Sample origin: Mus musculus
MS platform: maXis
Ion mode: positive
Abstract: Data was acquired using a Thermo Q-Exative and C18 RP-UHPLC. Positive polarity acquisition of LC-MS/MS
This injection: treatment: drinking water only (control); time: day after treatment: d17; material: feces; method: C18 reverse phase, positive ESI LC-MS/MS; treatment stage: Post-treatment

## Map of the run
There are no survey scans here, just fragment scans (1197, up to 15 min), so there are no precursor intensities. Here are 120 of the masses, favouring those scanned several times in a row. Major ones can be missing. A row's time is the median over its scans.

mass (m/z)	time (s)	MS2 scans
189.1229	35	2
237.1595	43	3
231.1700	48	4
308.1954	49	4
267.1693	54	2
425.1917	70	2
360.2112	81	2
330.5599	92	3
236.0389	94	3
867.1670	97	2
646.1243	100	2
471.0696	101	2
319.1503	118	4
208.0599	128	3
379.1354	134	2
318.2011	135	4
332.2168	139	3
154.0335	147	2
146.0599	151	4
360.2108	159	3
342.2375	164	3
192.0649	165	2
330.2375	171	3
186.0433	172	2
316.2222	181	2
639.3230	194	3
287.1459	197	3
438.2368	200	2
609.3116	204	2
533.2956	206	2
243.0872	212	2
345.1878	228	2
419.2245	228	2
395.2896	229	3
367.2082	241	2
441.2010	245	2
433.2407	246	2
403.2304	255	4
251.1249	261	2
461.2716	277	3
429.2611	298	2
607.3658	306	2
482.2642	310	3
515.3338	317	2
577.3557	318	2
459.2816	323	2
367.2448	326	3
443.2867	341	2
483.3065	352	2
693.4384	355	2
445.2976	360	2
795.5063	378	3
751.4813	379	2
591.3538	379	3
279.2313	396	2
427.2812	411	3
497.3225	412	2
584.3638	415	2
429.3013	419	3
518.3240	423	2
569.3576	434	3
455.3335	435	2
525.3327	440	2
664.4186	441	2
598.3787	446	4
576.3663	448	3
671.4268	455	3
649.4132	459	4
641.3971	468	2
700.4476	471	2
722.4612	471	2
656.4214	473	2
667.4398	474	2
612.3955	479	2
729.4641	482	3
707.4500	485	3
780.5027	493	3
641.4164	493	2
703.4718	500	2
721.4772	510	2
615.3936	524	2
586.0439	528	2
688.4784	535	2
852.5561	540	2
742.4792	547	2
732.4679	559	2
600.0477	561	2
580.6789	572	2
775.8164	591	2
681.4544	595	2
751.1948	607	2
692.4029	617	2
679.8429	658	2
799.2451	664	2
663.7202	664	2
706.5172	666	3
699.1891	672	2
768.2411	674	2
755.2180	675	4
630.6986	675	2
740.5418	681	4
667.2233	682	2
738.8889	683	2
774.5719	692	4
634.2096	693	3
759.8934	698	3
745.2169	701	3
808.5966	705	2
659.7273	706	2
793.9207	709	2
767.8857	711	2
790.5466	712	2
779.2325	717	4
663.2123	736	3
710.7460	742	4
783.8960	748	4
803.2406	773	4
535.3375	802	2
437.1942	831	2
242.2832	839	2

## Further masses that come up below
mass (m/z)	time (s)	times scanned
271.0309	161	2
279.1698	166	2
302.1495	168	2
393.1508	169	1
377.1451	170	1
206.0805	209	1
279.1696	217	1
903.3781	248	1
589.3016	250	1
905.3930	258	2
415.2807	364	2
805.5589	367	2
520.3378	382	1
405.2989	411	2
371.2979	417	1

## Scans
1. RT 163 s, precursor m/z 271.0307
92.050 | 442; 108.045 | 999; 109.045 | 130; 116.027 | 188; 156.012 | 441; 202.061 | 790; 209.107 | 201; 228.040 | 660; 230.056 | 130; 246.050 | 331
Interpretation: Likely sulfamethizole, Cc1nnc(NS(=O)(=O)c2ccc(N)cc2)s1 (C9H10N4O2S2, [M+H]+). Some main peaks are unassigned, so the spectrum may be mixed.

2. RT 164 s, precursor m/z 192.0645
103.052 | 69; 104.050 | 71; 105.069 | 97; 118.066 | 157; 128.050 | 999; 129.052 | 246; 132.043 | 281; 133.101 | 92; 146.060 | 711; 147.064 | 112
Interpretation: C10H9NO3, [M+H]+: (2-oxo-2,3-dihydro-1H-indol-3-yl)acetic acid or an isomer (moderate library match). O=C(O)CC1C(O)=Nc2ccccc21 Alternative with the same formula: 2-oxo-1,2,3,4-tetrahydroquinoline-4-carboxylic acid (O=C1CC(C(=O)O)c2ccccc2N1).
Fragment ions:
- 146.060 C9H8NO+ (CH2O2 lost)
- 132.043 C8H6NO+ (C2H4O2 lost)
- 128.050 C9H6N+ (CH2O2 + H2O lost)
- 118.066 C8H8N+ (C2H2O3 lost)
- 104.050 C7H6N+ (C3H4O3 lost)

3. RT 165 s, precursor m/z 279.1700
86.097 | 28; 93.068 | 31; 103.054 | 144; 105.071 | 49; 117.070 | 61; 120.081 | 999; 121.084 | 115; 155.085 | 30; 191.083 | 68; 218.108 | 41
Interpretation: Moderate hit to Phenylalanylisoleucine, CCC(C)C(NC(=O)C(N)Cc1ccccc1)C(=O)O; C15H22N2O3 as [M+H]+. The formula is firmer than the structure. Could also be H-Phe-Leu-OH (CC(C)CC(NC(=O)C(N)Cc1ccccc1)C(=O)O).
Fragment ions:
- 120.081 C8H10N+
- 103.054 C8H7+
- 86.097 C5H12N+

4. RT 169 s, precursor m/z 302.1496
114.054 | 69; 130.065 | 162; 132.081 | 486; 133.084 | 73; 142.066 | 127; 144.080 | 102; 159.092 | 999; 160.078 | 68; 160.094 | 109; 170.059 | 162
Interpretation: Likely trp-pro, NC(Cc1c[nH]c2ccccc12)C(=O)N1CCCC1C(=O)O or a close isomer (C16H19N3O3, [M+H]+).
Fragment ions:
- 170.059 C11H8NO+
- 159.092 C10H11N2+
- 144.080 C10H10N+
- 142.066 C10H8N+
- 132.081 C9H10N+
- 130.065 C9H8N+
- 114.054 C5H8NO2+

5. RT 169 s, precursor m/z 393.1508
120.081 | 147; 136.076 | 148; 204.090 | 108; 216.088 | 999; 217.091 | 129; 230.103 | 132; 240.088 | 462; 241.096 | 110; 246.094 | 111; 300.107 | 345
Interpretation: Tentatively COC(=O)NC(C(=O)OC)C(O)Cc1c(C)nc2n(C)c3nc[nH]c3c(=O)n12 (C16H20N6O6, [M+H]+).
Fragment ions:
- 241.096 C14H13N2O2+
- 136.076 C8H10NO+
- 120.081 C8H10N+
Structure candidates for C16H20N6O6 [M+H]+, most likely first:
- COC(=O)NC(C(=O)OC)C(O)Cc1c(C)nc2n(C)c3nc[nH]c3c(=O)n12, p=0.51
- something else, p=0.49

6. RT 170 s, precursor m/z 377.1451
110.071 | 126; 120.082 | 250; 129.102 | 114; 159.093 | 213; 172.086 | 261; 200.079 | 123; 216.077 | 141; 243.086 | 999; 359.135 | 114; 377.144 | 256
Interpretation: Likely Riboflavin, Cc1cc2nc3c(=O)[nH]c(=O)nc-3n(CC(O)C(O)C(O)CO)c2cc1C (C17H20N4O6, [M+H]+).
Fragment ions:
- 377.144 C17H21N4O6+ precursor
- 359.135 C17H19N4O5+ (H2O lost)
- 216.077 C11H10N3O2+
- 172.086 C10H10N3+
- 159.093 C10H11N2+
- 129.102 C6H13N2O+
- 120.082 C8H10N+
- 110.071 C5H8N3+
Structure candidates for C17H20N4O6 [M+H]+, most likely first:
- Riboflavin, Cc1cc2nc3c(=O)[nH]c(=O)nc-3n(CC(O)C(O)C(O)CO)c2cc1C, p=0.76
- Cc1cc2nc3[nH]c(=O)n(CC(O)C(O)C(O)CO)c(=O)c3nc2cc1C, p=0.05
- Cc1cc2nc(-c3nnco3)c(=O)n(CC(O)C(O)C(O)CO)c2cc1C, p=0.04
- something else, p=0.15

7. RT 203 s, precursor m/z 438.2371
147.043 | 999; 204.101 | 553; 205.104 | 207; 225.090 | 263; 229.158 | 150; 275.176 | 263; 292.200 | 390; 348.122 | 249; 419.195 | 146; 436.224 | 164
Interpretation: Likely Dicoumaroyl Spermidine, O=C(C=Cc1ccc(O)cc1)NCCCCNCCCNC(=O)C=Cc1ccc(O)cc1 or a close isomer (C25H31N3O4, [M+H]+).
Fragment ions:
- 292.200 C16H26N3O2+
- 275.176 C16H23N2O2+
- 229.158 C16H21O+
- 204.101 C12H14NO2+
- 147.043 C9H7O2+
Structure candidates for C25H31N3O4 [M+H]+, most likely first:
- Dicoumaroyl Spermidine, O=C(C=Cc1ccc(O)cc1)NCCCCNCCCNC(=O)C=Cc1ccc(O)cc1, p=0.46
- O=C1CC(c2ccc(O)cc2)NCCCN(C(=O)C=Cc2ccc(O)cc2)CCCCN1, p=0.18
- something else, p=0.36

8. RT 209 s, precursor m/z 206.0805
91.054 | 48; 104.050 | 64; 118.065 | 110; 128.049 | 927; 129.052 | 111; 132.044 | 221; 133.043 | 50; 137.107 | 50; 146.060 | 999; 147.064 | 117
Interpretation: Tentatively Methyl oxindole-3-acetate, COC(=O)CC1C(=O)Nc2ccccc21 (C11H11NO3, [M+H]+).
Fragment ions:
- 146.060 C9H8NO+ (C2H4O2 lost)
- 132.044 C8H6NO+ (C3H6O2 lost)
- 128.049 C9H6N+ (C2H6O3 lost)
- 118.065 C8H8N+ (C3H4O3 lost)
- 104.050 C7H6N+
- 91.054 C7H7+
Structure candidates for C11H11NO3 [M+H]+, most likely first:
- Methyl oxindole-3-acetate, COC(=O)CC1C(=O)Nc2ccccc21, p=0.66
- 2-(4-oxo-2,3-dihydro-1H-quinolin-2-yl)acetic acid, O=C(O)CC1CC(=O)c2ccccc2N1, p=0.04
- something else, p=0.30

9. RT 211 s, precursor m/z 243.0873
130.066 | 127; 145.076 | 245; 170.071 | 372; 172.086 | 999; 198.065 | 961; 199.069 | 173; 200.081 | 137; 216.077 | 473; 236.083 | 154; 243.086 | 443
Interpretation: Tentative: lumichrome (C12H10N4O2, [M+H]+), Cc1cc2nc3[nH]c(=O)[nH]c(=O)c3nc2cc1C, or a close isomer.
Fragment ions:
- 243.086 C12H11N4O2+ precursor
- 216.077 C11H10N3O2+ (HCN lost)
- 200.081 C11H10N3O+ (HNCO lost)
- 198.065 C11H8N3O+ (CH3NO lost)
- 172.086 C10H10N3+ (C2HNO2 lost)
- 170.071 C10H8N3+ (C2H3NO2 lost)
- 145.076 C9H9N2+ (C3H2N2O2 lost)
- 130.066 C9H8N+

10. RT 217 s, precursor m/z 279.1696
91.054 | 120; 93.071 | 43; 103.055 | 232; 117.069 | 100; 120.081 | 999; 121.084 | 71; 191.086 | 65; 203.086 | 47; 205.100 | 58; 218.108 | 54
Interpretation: [M+H]+ of C15H22N2O3; a weak lead is H-Phe-Leu-OH, CC(C)CC(NC(=O)C(N)Cc1ccccc1)C(=O)O or something close to it. Class: Carboxylic acids and derivatives. This scan alone may not settle the call.
Fragment ions:
- 120.081 C8H10N+
- 117.069 C9H9+
- 103.055 C8H7+
- 93.071 C7H9+
- 91.054 C7H7+
Structure candidates for C15H22N2O3 [M+H]+, most likely first:
- H-Phe-Leu-OH, CC(C)CC(NC(=O)C(N)Cc1ccccc1)C(=O)O, p=0.07
- H-Leu-Phe-OH, CC(C)CC(N)C(=O)NC(Cc1ccccc1)C(=O)O, p=0.06
- Phenylalanylisoleucine, CCC(C)C(NC(=O)C(N)Cc1ccccc1)C(=O)O, p=0.05
- something else, p=0.82

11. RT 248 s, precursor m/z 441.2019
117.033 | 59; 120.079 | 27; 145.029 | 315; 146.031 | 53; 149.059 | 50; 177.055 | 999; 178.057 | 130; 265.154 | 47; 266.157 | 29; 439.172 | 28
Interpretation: C24H28N2O6, [M+H]+: Diferuloyl putrescine or an isomer (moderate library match). COc1cc(C=CC(=O)NCCCCNC(=O)C=Cc2ccc(O)c(OC)c2)ccc1O.
Fragment ions:
- 265.154 C14H21N2O3+
- 177.055 C10H9O3+
- 149.059 C9H9O2+
- 145.029 C9H5O2+
- 117.033 C8H5O+

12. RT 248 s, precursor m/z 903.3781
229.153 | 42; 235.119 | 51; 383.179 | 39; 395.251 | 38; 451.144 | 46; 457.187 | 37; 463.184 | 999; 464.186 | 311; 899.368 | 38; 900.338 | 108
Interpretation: Elutes with scan 11, and the two masses fit one molecule, C24H28N2O6, as [M+H]+ there and [2M+Na]+ here. Likely Diferuloyl putrescine, COc1cc(C=CC(=O)NCCCCNC(=O)C=Cc2ccc(O)c(OC)c2)ccc1O (C24H28N2O6, [2M+Na]+). Another ion of the same compound would help confirm this.

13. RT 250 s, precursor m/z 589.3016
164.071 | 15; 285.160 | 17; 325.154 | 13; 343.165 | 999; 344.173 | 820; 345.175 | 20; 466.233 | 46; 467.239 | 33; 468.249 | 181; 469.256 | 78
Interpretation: Tentatively C=CC1=C(C)C(CC2=NC(=Cc3[nH]c(CC4NC(=O)C(C)=C4CC)c(C)c3CCC(=O)O)C(CCC(=O)O)=C2C)NC1=O (C33H40N4O6, [M+H]+). Class: Tetrapyrroles and derivatives.
Fragment ions:
- 466.233 C26H32N3O5+
- 343.165 C19H23N2O4+
Structure candidates for C33H40N4O6 [M+H]+, most likely first:
- C=CC1=C(C)C(CC2=NC(=Cc3[nH]c(CC4NC(=O)C(C)=C4CC)c(C)c3CCC(=O)O)C(CCC(=O)O)=C2C)NC1=O, p=0.55
- something else, p=0.45

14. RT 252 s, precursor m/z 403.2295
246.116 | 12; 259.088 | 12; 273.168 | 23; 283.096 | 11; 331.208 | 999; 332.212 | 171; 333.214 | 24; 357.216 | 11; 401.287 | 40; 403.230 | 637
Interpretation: Likely formula C18H36O8 ([M+Na]+, ion C18H36NaO8+).
Fragment ions:
- 403.230 C18H36NaO8+ precursor
- 331.208 C15H32NaO6+ (C3H4O2 lost)

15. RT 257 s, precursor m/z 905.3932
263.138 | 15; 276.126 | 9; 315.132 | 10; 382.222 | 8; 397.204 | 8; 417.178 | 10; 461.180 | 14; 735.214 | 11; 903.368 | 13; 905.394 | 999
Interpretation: Tentatively Velpatasvir, COCC1CC(c2ncc(-c3ccc4c(c3)COc3cc5c(ccc6nc(C7CCC(C)N7C(=O)C(NC(=O)OC)C(C)C)[nH]c65)cc3-4)[nH]2)N(C(=O)C(NC(=O)OC)c2ccccc2)C1 (C49H54N8O8, [M+Na]+). This scan alone may not settle the call.
Fragment ions:
- 905.394 C49H54N8NaO8+ precursor
- 735.214 C39H32N6NaO8+
Structure candidates for C49H54N8O8 [M+Na]+, most likely first:
- Velpatasvir, COCC1CC(c2ncc(-c3ccc4c(c3)COc3cc5c(ccc6nc(C7CCC(C)N7C(=O)C(NC(=O)OC)C(C)C)[nH]c65)cc3-4)[nH]2)N(C(=O)C(NC(=O)OC)c2ccccc2)C1, p=0.57
- COCC1CC(c2ncc(-c3ccc4c(c3)COc3cc5c(ccc6[nH]c(C7CC(C)CN7C(=O)C(NC(=O)OC)C(C)C)nc65)cc3-4)[nH]2)N(C(=O)C(NC(=O)OC)c2ccccc2)C1, p=0.11
- something else, p=0.32

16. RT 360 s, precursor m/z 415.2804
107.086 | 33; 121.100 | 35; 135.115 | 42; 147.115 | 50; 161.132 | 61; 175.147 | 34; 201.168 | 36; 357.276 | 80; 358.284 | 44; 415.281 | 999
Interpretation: C24H40O4, [M+Na]+: ChenoDeoxyCholic acid or an isomer (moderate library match). CC(CCC(=O)O)C1CCC2C3C(O)CC4CC(O)CCC4(C)C3CCC12C The spectrum does not separate it from Deoxycholic acid (CC(CCC(=O)O)C1CCC2C3CCC4CC(O)CCC4(C)C3CC(O)C12C).
Fragment ions:
- 415.281 C24H40NaO4+ precursor
- 357.276 C22H38NaO2+ (C2H2O2 lost)
- 161.132 C12H17+
- 121.100 C9H13+
- 107.086 C8H11+

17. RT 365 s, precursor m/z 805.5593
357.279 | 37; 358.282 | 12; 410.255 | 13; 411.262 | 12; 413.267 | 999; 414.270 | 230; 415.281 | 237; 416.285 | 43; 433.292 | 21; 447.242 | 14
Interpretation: [M+Na]+ of C48H78O8; a weak lead is CC(CCC(=O)O)C1CCC2C3C(O)CC4CC(OC(=O)CCC(C)C5CCC6C7C(O)CC8CC(O)CCC8(C)C7CC(O)C56C)CCC4(C)C3CCC12C or something close to it. Another ion of the same compound would help confirm this.

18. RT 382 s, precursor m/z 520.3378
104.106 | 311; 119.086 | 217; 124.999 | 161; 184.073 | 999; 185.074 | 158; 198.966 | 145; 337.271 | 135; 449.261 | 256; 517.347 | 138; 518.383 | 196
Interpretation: lysophosphatidylcholine; LPC 18:2; C26H50NO7P; [M+H]+. Double-bond position and branching are not determined.
Fragment ions:
- 337.271 C21H37O3+
- 184.073 C5H15NO4P+
- 124.999 C2H6O4P+
- 119.086 C9H11+
- 104.106 C5H14NO+

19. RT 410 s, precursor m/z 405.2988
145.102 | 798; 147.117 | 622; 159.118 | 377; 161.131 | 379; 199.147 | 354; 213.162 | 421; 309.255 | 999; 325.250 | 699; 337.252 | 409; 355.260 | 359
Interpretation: Tentative: methyl (3alpha)-3-hydroxy-12-oxocholan-24-oate (C25H40O4, [M+H]+), COC(=O)CCC(C)C1CCC2C3CCC4CC(O)CCC4(C)C3CC(=O)C12C, or a close isomer.
Fragment ions:
- 355.260 C24H35O2+
- 337.252 C24H33O+
- 309.255 C23H33+
- 199.147 C15H19+
- 161.131 C12H17+
- 159.118 C12H15+
- 147.117 C11H15+
- 145.102 C11H13+

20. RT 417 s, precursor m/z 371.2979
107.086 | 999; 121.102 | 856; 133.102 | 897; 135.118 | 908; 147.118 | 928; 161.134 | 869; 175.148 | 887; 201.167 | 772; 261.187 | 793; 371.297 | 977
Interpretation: Likely Methyl Deoxycholate, COC(=O)CCC(C)C1CCC2C3CCC4CC(O)CCC4(C)C3CC(O)C12C or a close isomer (C25H42O4, [M+H-2H2O]+). Class: Steroids and steroid derivatives.
Fragment ions:
- 371.297 C25H39O2+ precursor
- 261.187 C17H25O2+
- 175.148 C13H19+
- 135.118 C10H15+
- 133.102 C10H13+
- 121.102 C9H13+
- 107.086 C8H11+
Structure candidates, most likely first:
- Methyl Deoxycholate, COC(=O)CCC(C)C1CCC2C3CCC4CC(O)CCC4(C)C3CC(O)C12C as [M+H-2H2O]+, p=0.40
- COC(=O)CCC(C)C1CCC2C3C(O)CC4CC(O)CCC4(C)C3CCC12C as [M+H-2H2O]+, p=0.06
- COC(=O)CCC(C)C1CCC2C3CCC4C=CCCC4(C)C3CC(O)C12C as [M+H-H2O]+, p=0.05
- COC(=O)CCC(C)C1CCC2C3CCC4CC(O)CCC4(C)C3C(O)CC12C as [M+H-2H2O]+, p=0.05
- CC(CCC(=O)O)C1(C)CCC2C3C(O)CC4CC(O)CCC4(C)C3CCC21C as [M+H-2H2O]+, p=0.03
- something else, p=0.41

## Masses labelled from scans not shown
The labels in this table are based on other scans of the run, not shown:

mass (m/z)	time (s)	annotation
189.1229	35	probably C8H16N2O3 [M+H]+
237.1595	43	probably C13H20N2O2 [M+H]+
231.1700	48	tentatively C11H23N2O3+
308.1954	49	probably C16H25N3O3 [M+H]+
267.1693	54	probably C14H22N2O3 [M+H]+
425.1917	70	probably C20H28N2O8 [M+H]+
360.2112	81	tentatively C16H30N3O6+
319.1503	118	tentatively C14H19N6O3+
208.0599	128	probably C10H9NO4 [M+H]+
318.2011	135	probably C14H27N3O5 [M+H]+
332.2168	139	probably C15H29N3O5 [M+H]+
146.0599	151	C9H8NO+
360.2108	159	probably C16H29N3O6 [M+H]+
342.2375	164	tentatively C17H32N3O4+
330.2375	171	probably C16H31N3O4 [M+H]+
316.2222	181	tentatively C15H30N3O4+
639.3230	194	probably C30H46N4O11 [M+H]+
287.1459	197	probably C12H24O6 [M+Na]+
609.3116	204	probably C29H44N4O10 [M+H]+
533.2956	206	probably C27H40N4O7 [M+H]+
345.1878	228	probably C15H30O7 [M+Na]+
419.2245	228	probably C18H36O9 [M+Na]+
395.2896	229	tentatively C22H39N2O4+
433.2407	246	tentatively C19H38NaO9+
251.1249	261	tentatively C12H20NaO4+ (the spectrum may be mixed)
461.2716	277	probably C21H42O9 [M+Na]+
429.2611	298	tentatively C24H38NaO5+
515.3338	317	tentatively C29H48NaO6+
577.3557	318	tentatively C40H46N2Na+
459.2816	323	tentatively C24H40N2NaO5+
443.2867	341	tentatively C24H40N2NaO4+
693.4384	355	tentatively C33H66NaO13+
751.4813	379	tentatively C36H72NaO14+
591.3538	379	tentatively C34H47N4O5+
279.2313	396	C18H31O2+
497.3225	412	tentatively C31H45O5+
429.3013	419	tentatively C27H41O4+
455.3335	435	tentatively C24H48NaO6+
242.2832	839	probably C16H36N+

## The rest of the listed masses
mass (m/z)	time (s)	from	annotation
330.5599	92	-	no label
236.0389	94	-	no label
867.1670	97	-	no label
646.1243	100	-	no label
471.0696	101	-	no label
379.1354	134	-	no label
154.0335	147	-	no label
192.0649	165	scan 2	tentatively (2-oxo-2,3-dihydro-1H-indol-3-yl)acetic acid or an isomer, C10H9NO3 [M+H]+
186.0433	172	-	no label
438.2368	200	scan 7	likely Dicoumaroyl Spermidine or an isomer, C25H31N3O4 [M+H]+
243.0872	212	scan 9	tentatively lumichrome or an isomer, C12H10N4O2 [M+H]+
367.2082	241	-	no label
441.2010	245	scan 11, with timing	probably [M+H]+ of the molecule that gives 903.3781 (likely Diferuloyl putrescine)
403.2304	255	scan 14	probably C18H36O8 [M+Na]+, in a PEG-type series, so probably a contaminant
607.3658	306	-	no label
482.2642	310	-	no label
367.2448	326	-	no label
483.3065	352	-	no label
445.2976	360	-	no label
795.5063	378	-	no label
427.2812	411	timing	probably [M+Na]+ of the molecule that gives 405.2989 (C25H40O4)
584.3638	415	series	likely an ethoxylated polymer, one of a series 44.026 Da apart in neutral mass
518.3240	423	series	likely an ethoxylated polymer, one of a series 44.026 Da apart in neutral mass
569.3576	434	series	likely an ethoxylated polymer, one of a series 44.026 Da apart in neutral mass
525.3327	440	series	likely an ethoxylated polymer, one of a series 44.026 Da apart in neutral mass
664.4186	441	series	likely an ethoxylated polymer, one of a series 44.026 Da apart in neutral mass
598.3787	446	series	likely an ethoxylated polymer, one of a series 44.026 Da apart in neutral mass
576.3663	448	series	likely an ethoxylated polymer, one of a series 44.026 Da apart in neutral mass
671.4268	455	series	likely an ethoxylated polymer, one of a series 44.026 Da apart in neutral mass
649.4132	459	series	likely an ethoxylated polymer, one of a series 44.026 Da apart in neutral mass
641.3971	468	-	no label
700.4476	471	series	likely an ethoxylated polymer, one of a series 44.026 Da apart in neutral mass
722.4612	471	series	likely an ethoxylated polymer, one of a series 44.026 Da apart in neutral mass
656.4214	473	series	likely an ethoxylated polymer, one of a series 44.026 Da apart in neutral mass
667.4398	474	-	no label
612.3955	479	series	likely an ethoxylated polymer, one of a series 44.026 Da apart in neutral mass
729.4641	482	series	likely an ethoxylated polymer, one of a series 44.026 Da apart in neutral mass
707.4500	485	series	likely an ethoxylated polymer, one of a series 44.026 Da apart in neutral mass
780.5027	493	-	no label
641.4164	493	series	likely an ethoxylated polymer, one of a series 44.026 Da apart in neutral mass
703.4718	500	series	likely an ethoxylated polymer, one of a series 44.026 Da apart in neutral mass
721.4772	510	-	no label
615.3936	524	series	likely an ethoxylated polymer, one of a series 44.026 Da apart in neutral mass
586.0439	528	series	likely an ethoxylated polymer, one of a series 44.026 Da apart in neutral mass
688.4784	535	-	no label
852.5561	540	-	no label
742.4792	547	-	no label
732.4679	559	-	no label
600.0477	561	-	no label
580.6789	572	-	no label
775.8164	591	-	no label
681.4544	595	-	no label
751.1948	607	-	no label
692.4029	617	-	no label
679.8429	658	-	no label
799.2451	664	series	likely an ethoxylated polymer, one of a series 44.026 Da apart in neutral mass
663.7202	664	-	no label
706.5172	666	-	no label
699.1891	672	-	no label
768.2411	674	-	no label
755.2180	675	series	likely an ethoxylated polymer, one of a series 44.026 Da apart in neutral mass
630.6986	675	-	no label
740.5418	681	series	likely an ethoxylated polymer, one of a series 44.026 Da apart in neutral mass
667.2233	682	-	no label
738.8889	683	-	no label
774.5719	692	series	likely an ethoxylated polymer, one of a series 44.026 Da apart in neutral mass
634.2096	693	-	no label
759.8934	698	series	likely an ethoxylated polymer, one of a series 44.026 Da apart in neutral mass
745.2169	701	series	likely an ethoxylated polymer, one of a series 44.026 Da apart in neutral mass
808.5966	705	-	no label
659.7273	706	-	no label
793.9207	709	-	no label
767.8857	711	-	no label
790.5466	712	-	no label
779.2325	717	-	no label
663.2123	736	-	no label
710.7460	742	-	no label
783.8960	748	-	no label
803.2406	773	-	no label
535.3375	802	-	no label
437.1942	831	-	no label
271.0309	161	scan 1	likely sulfamethizole, C9H10N4O2S2 [M+H]+ (the spectrum may be mixed), often an added standard
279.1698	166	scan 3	tentatively Phenylalanylisoleucine or an isomer, C15H22N2O3 [M+H]+
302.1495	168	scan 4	likely trp-pro or an isomer, C16H19N3O3 [M+H]+
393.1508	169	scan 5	tentatively COC(=O)NC(C(=O)OC)C(O)Cc1c(C)nc2n(C)c3nc[nH]c3c(=O)n12, C16H20N6O6 [M+H]+
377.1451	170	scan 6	likely Riboflavin, C17H20N4O6 [M+H]+
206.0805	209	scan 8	tentatively Methyl oxindole-3-acetate, C11H11NO3 [M+H]+
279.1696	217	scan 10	tentatively H-Phe-Leu-OH or an isomer, C15H22N2O3 [M+H]+
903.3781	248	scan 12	likely Diferuloyl putrescine, C24H28N2O6 [2M+Na]+
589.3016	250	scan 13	tentatively C=CC1=C(C)C(CC2=NC(=Cc3[nH]c(CC4NC(=O)C(C)=C4CC)c(C)c3CCC(=O)O)C(CCC(=O)O)=C2C)NC1=O, C33H40N4O6 [M+H]+
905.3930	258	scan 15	tentatively Velpatasvir, C49H54N8O8 [M+Na]+
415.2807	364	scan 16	tentatively ChenoDeoxyCholic acid or an isomer, C24H40O4 [M+Na]+
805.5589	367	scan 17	tentatively CC(CCC(=O)O)C1CCC2C3C(O)CC4CC(OC(=O)CCC(C)C5CCC6C7C(O)CC8CC(O)CCC8(C)C7CC(O)C56C)CCC4(C)C3CCC12C or an isomer, C48H78O8 [M+Na]+
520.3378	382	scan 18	LPC 18:2, C26H50NO7P [M+H]+
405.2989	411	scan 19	tentatively methyl (3alpha)-3-hydroxy-12-oxocholan-24-oate or an isomer, C25H40O4 [M+H]+
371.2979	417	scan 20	likely Methyl Deoxycholate or an isomer, C25H42O4 [M+H-2H2O]+

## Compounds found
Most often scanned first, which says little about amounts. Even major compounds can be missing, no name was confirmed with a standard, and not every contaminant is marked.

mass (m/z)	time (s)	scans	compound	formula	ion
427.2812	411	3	tentatively methyl (3alpha)-3-hydroxy-12-oxocholan-24-oate or an isomer	C25H40O4	probably [M+Na]+
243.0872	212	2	tentatively lumichrome or an isomer	C12H10N4O2	[M+H]+
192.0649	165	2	tentatively (2-oxo-2,3-dihydro-1H-indol-3-yl)acetic acid or an isomer	C10H9NO3	[M+H]+
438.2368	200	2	likely Dicoumaroyl Spermidine or an isomer	C25H31N3O4	[M+H]+
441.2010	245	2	likely Diferuloyl putrescine	C24H28N2O6	probably [M+H]+
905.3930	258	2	tentatively Velpatasvir	C49H54N8O8	[M+Na]+
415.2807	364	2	tentatively ChenoDeoxyCholic acid or an isomer	C24H40O4	[M+Na]+
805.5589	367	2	tentatively CC(CCC(=O)O)C1CCC2C3C(O)CC4CC(OC(=O)CCC(C)C5CCC6C7C(O)CC8CC(O)CCC8(C)C7CC(O)C56C)CCC4(C)C3CCC12C or an isomer	C48H78O8	[M+Na]+
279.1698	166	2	tentatively Phenylalanylisoleucine or an isomer	C15H22N2O3	[M+H]+
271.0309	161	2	likely sulfamethizole (the spectrum may be mixed), often an added standard	C9H10N4O2S2	[M+H]+
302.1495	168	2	likely trp-pro or an isomer	C16H19N3O3	[M+H]+
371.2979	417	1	likely Methyl Deoxycholate or an isomer	C25H42O4	[M+H-2H2O]+
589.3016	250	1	tentatively C=CC1=C(C)C(CC2=NC(=Cc3[nH]c(CC4NC(=O)C(C)=C4CC)c(C)c3CCC(=O)O)C(CCC(=O)O)=C2C)NC1=O	C33H40N4O6	[M+H]+
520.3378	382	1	LPC 18:2	C26H50NO7P	[M+H]+
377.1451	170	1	likely Riboflavin	C17H20N4O6	[M+H]+
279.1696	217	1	tentatively H-Phe-Leu-OH or an isomer	C15H22N2O3	[M+H]+
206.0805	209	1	tentatively Methyl oxindole-3-acetate	C11H11NO3	[M+H]+
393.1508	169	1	tentatively COC(=O)NC(C(=O)OC)C(O)Cc1c(C)nc2n(C)c3nc[nH]c3c(=O)n12	C16H20N6O6	[M+H]+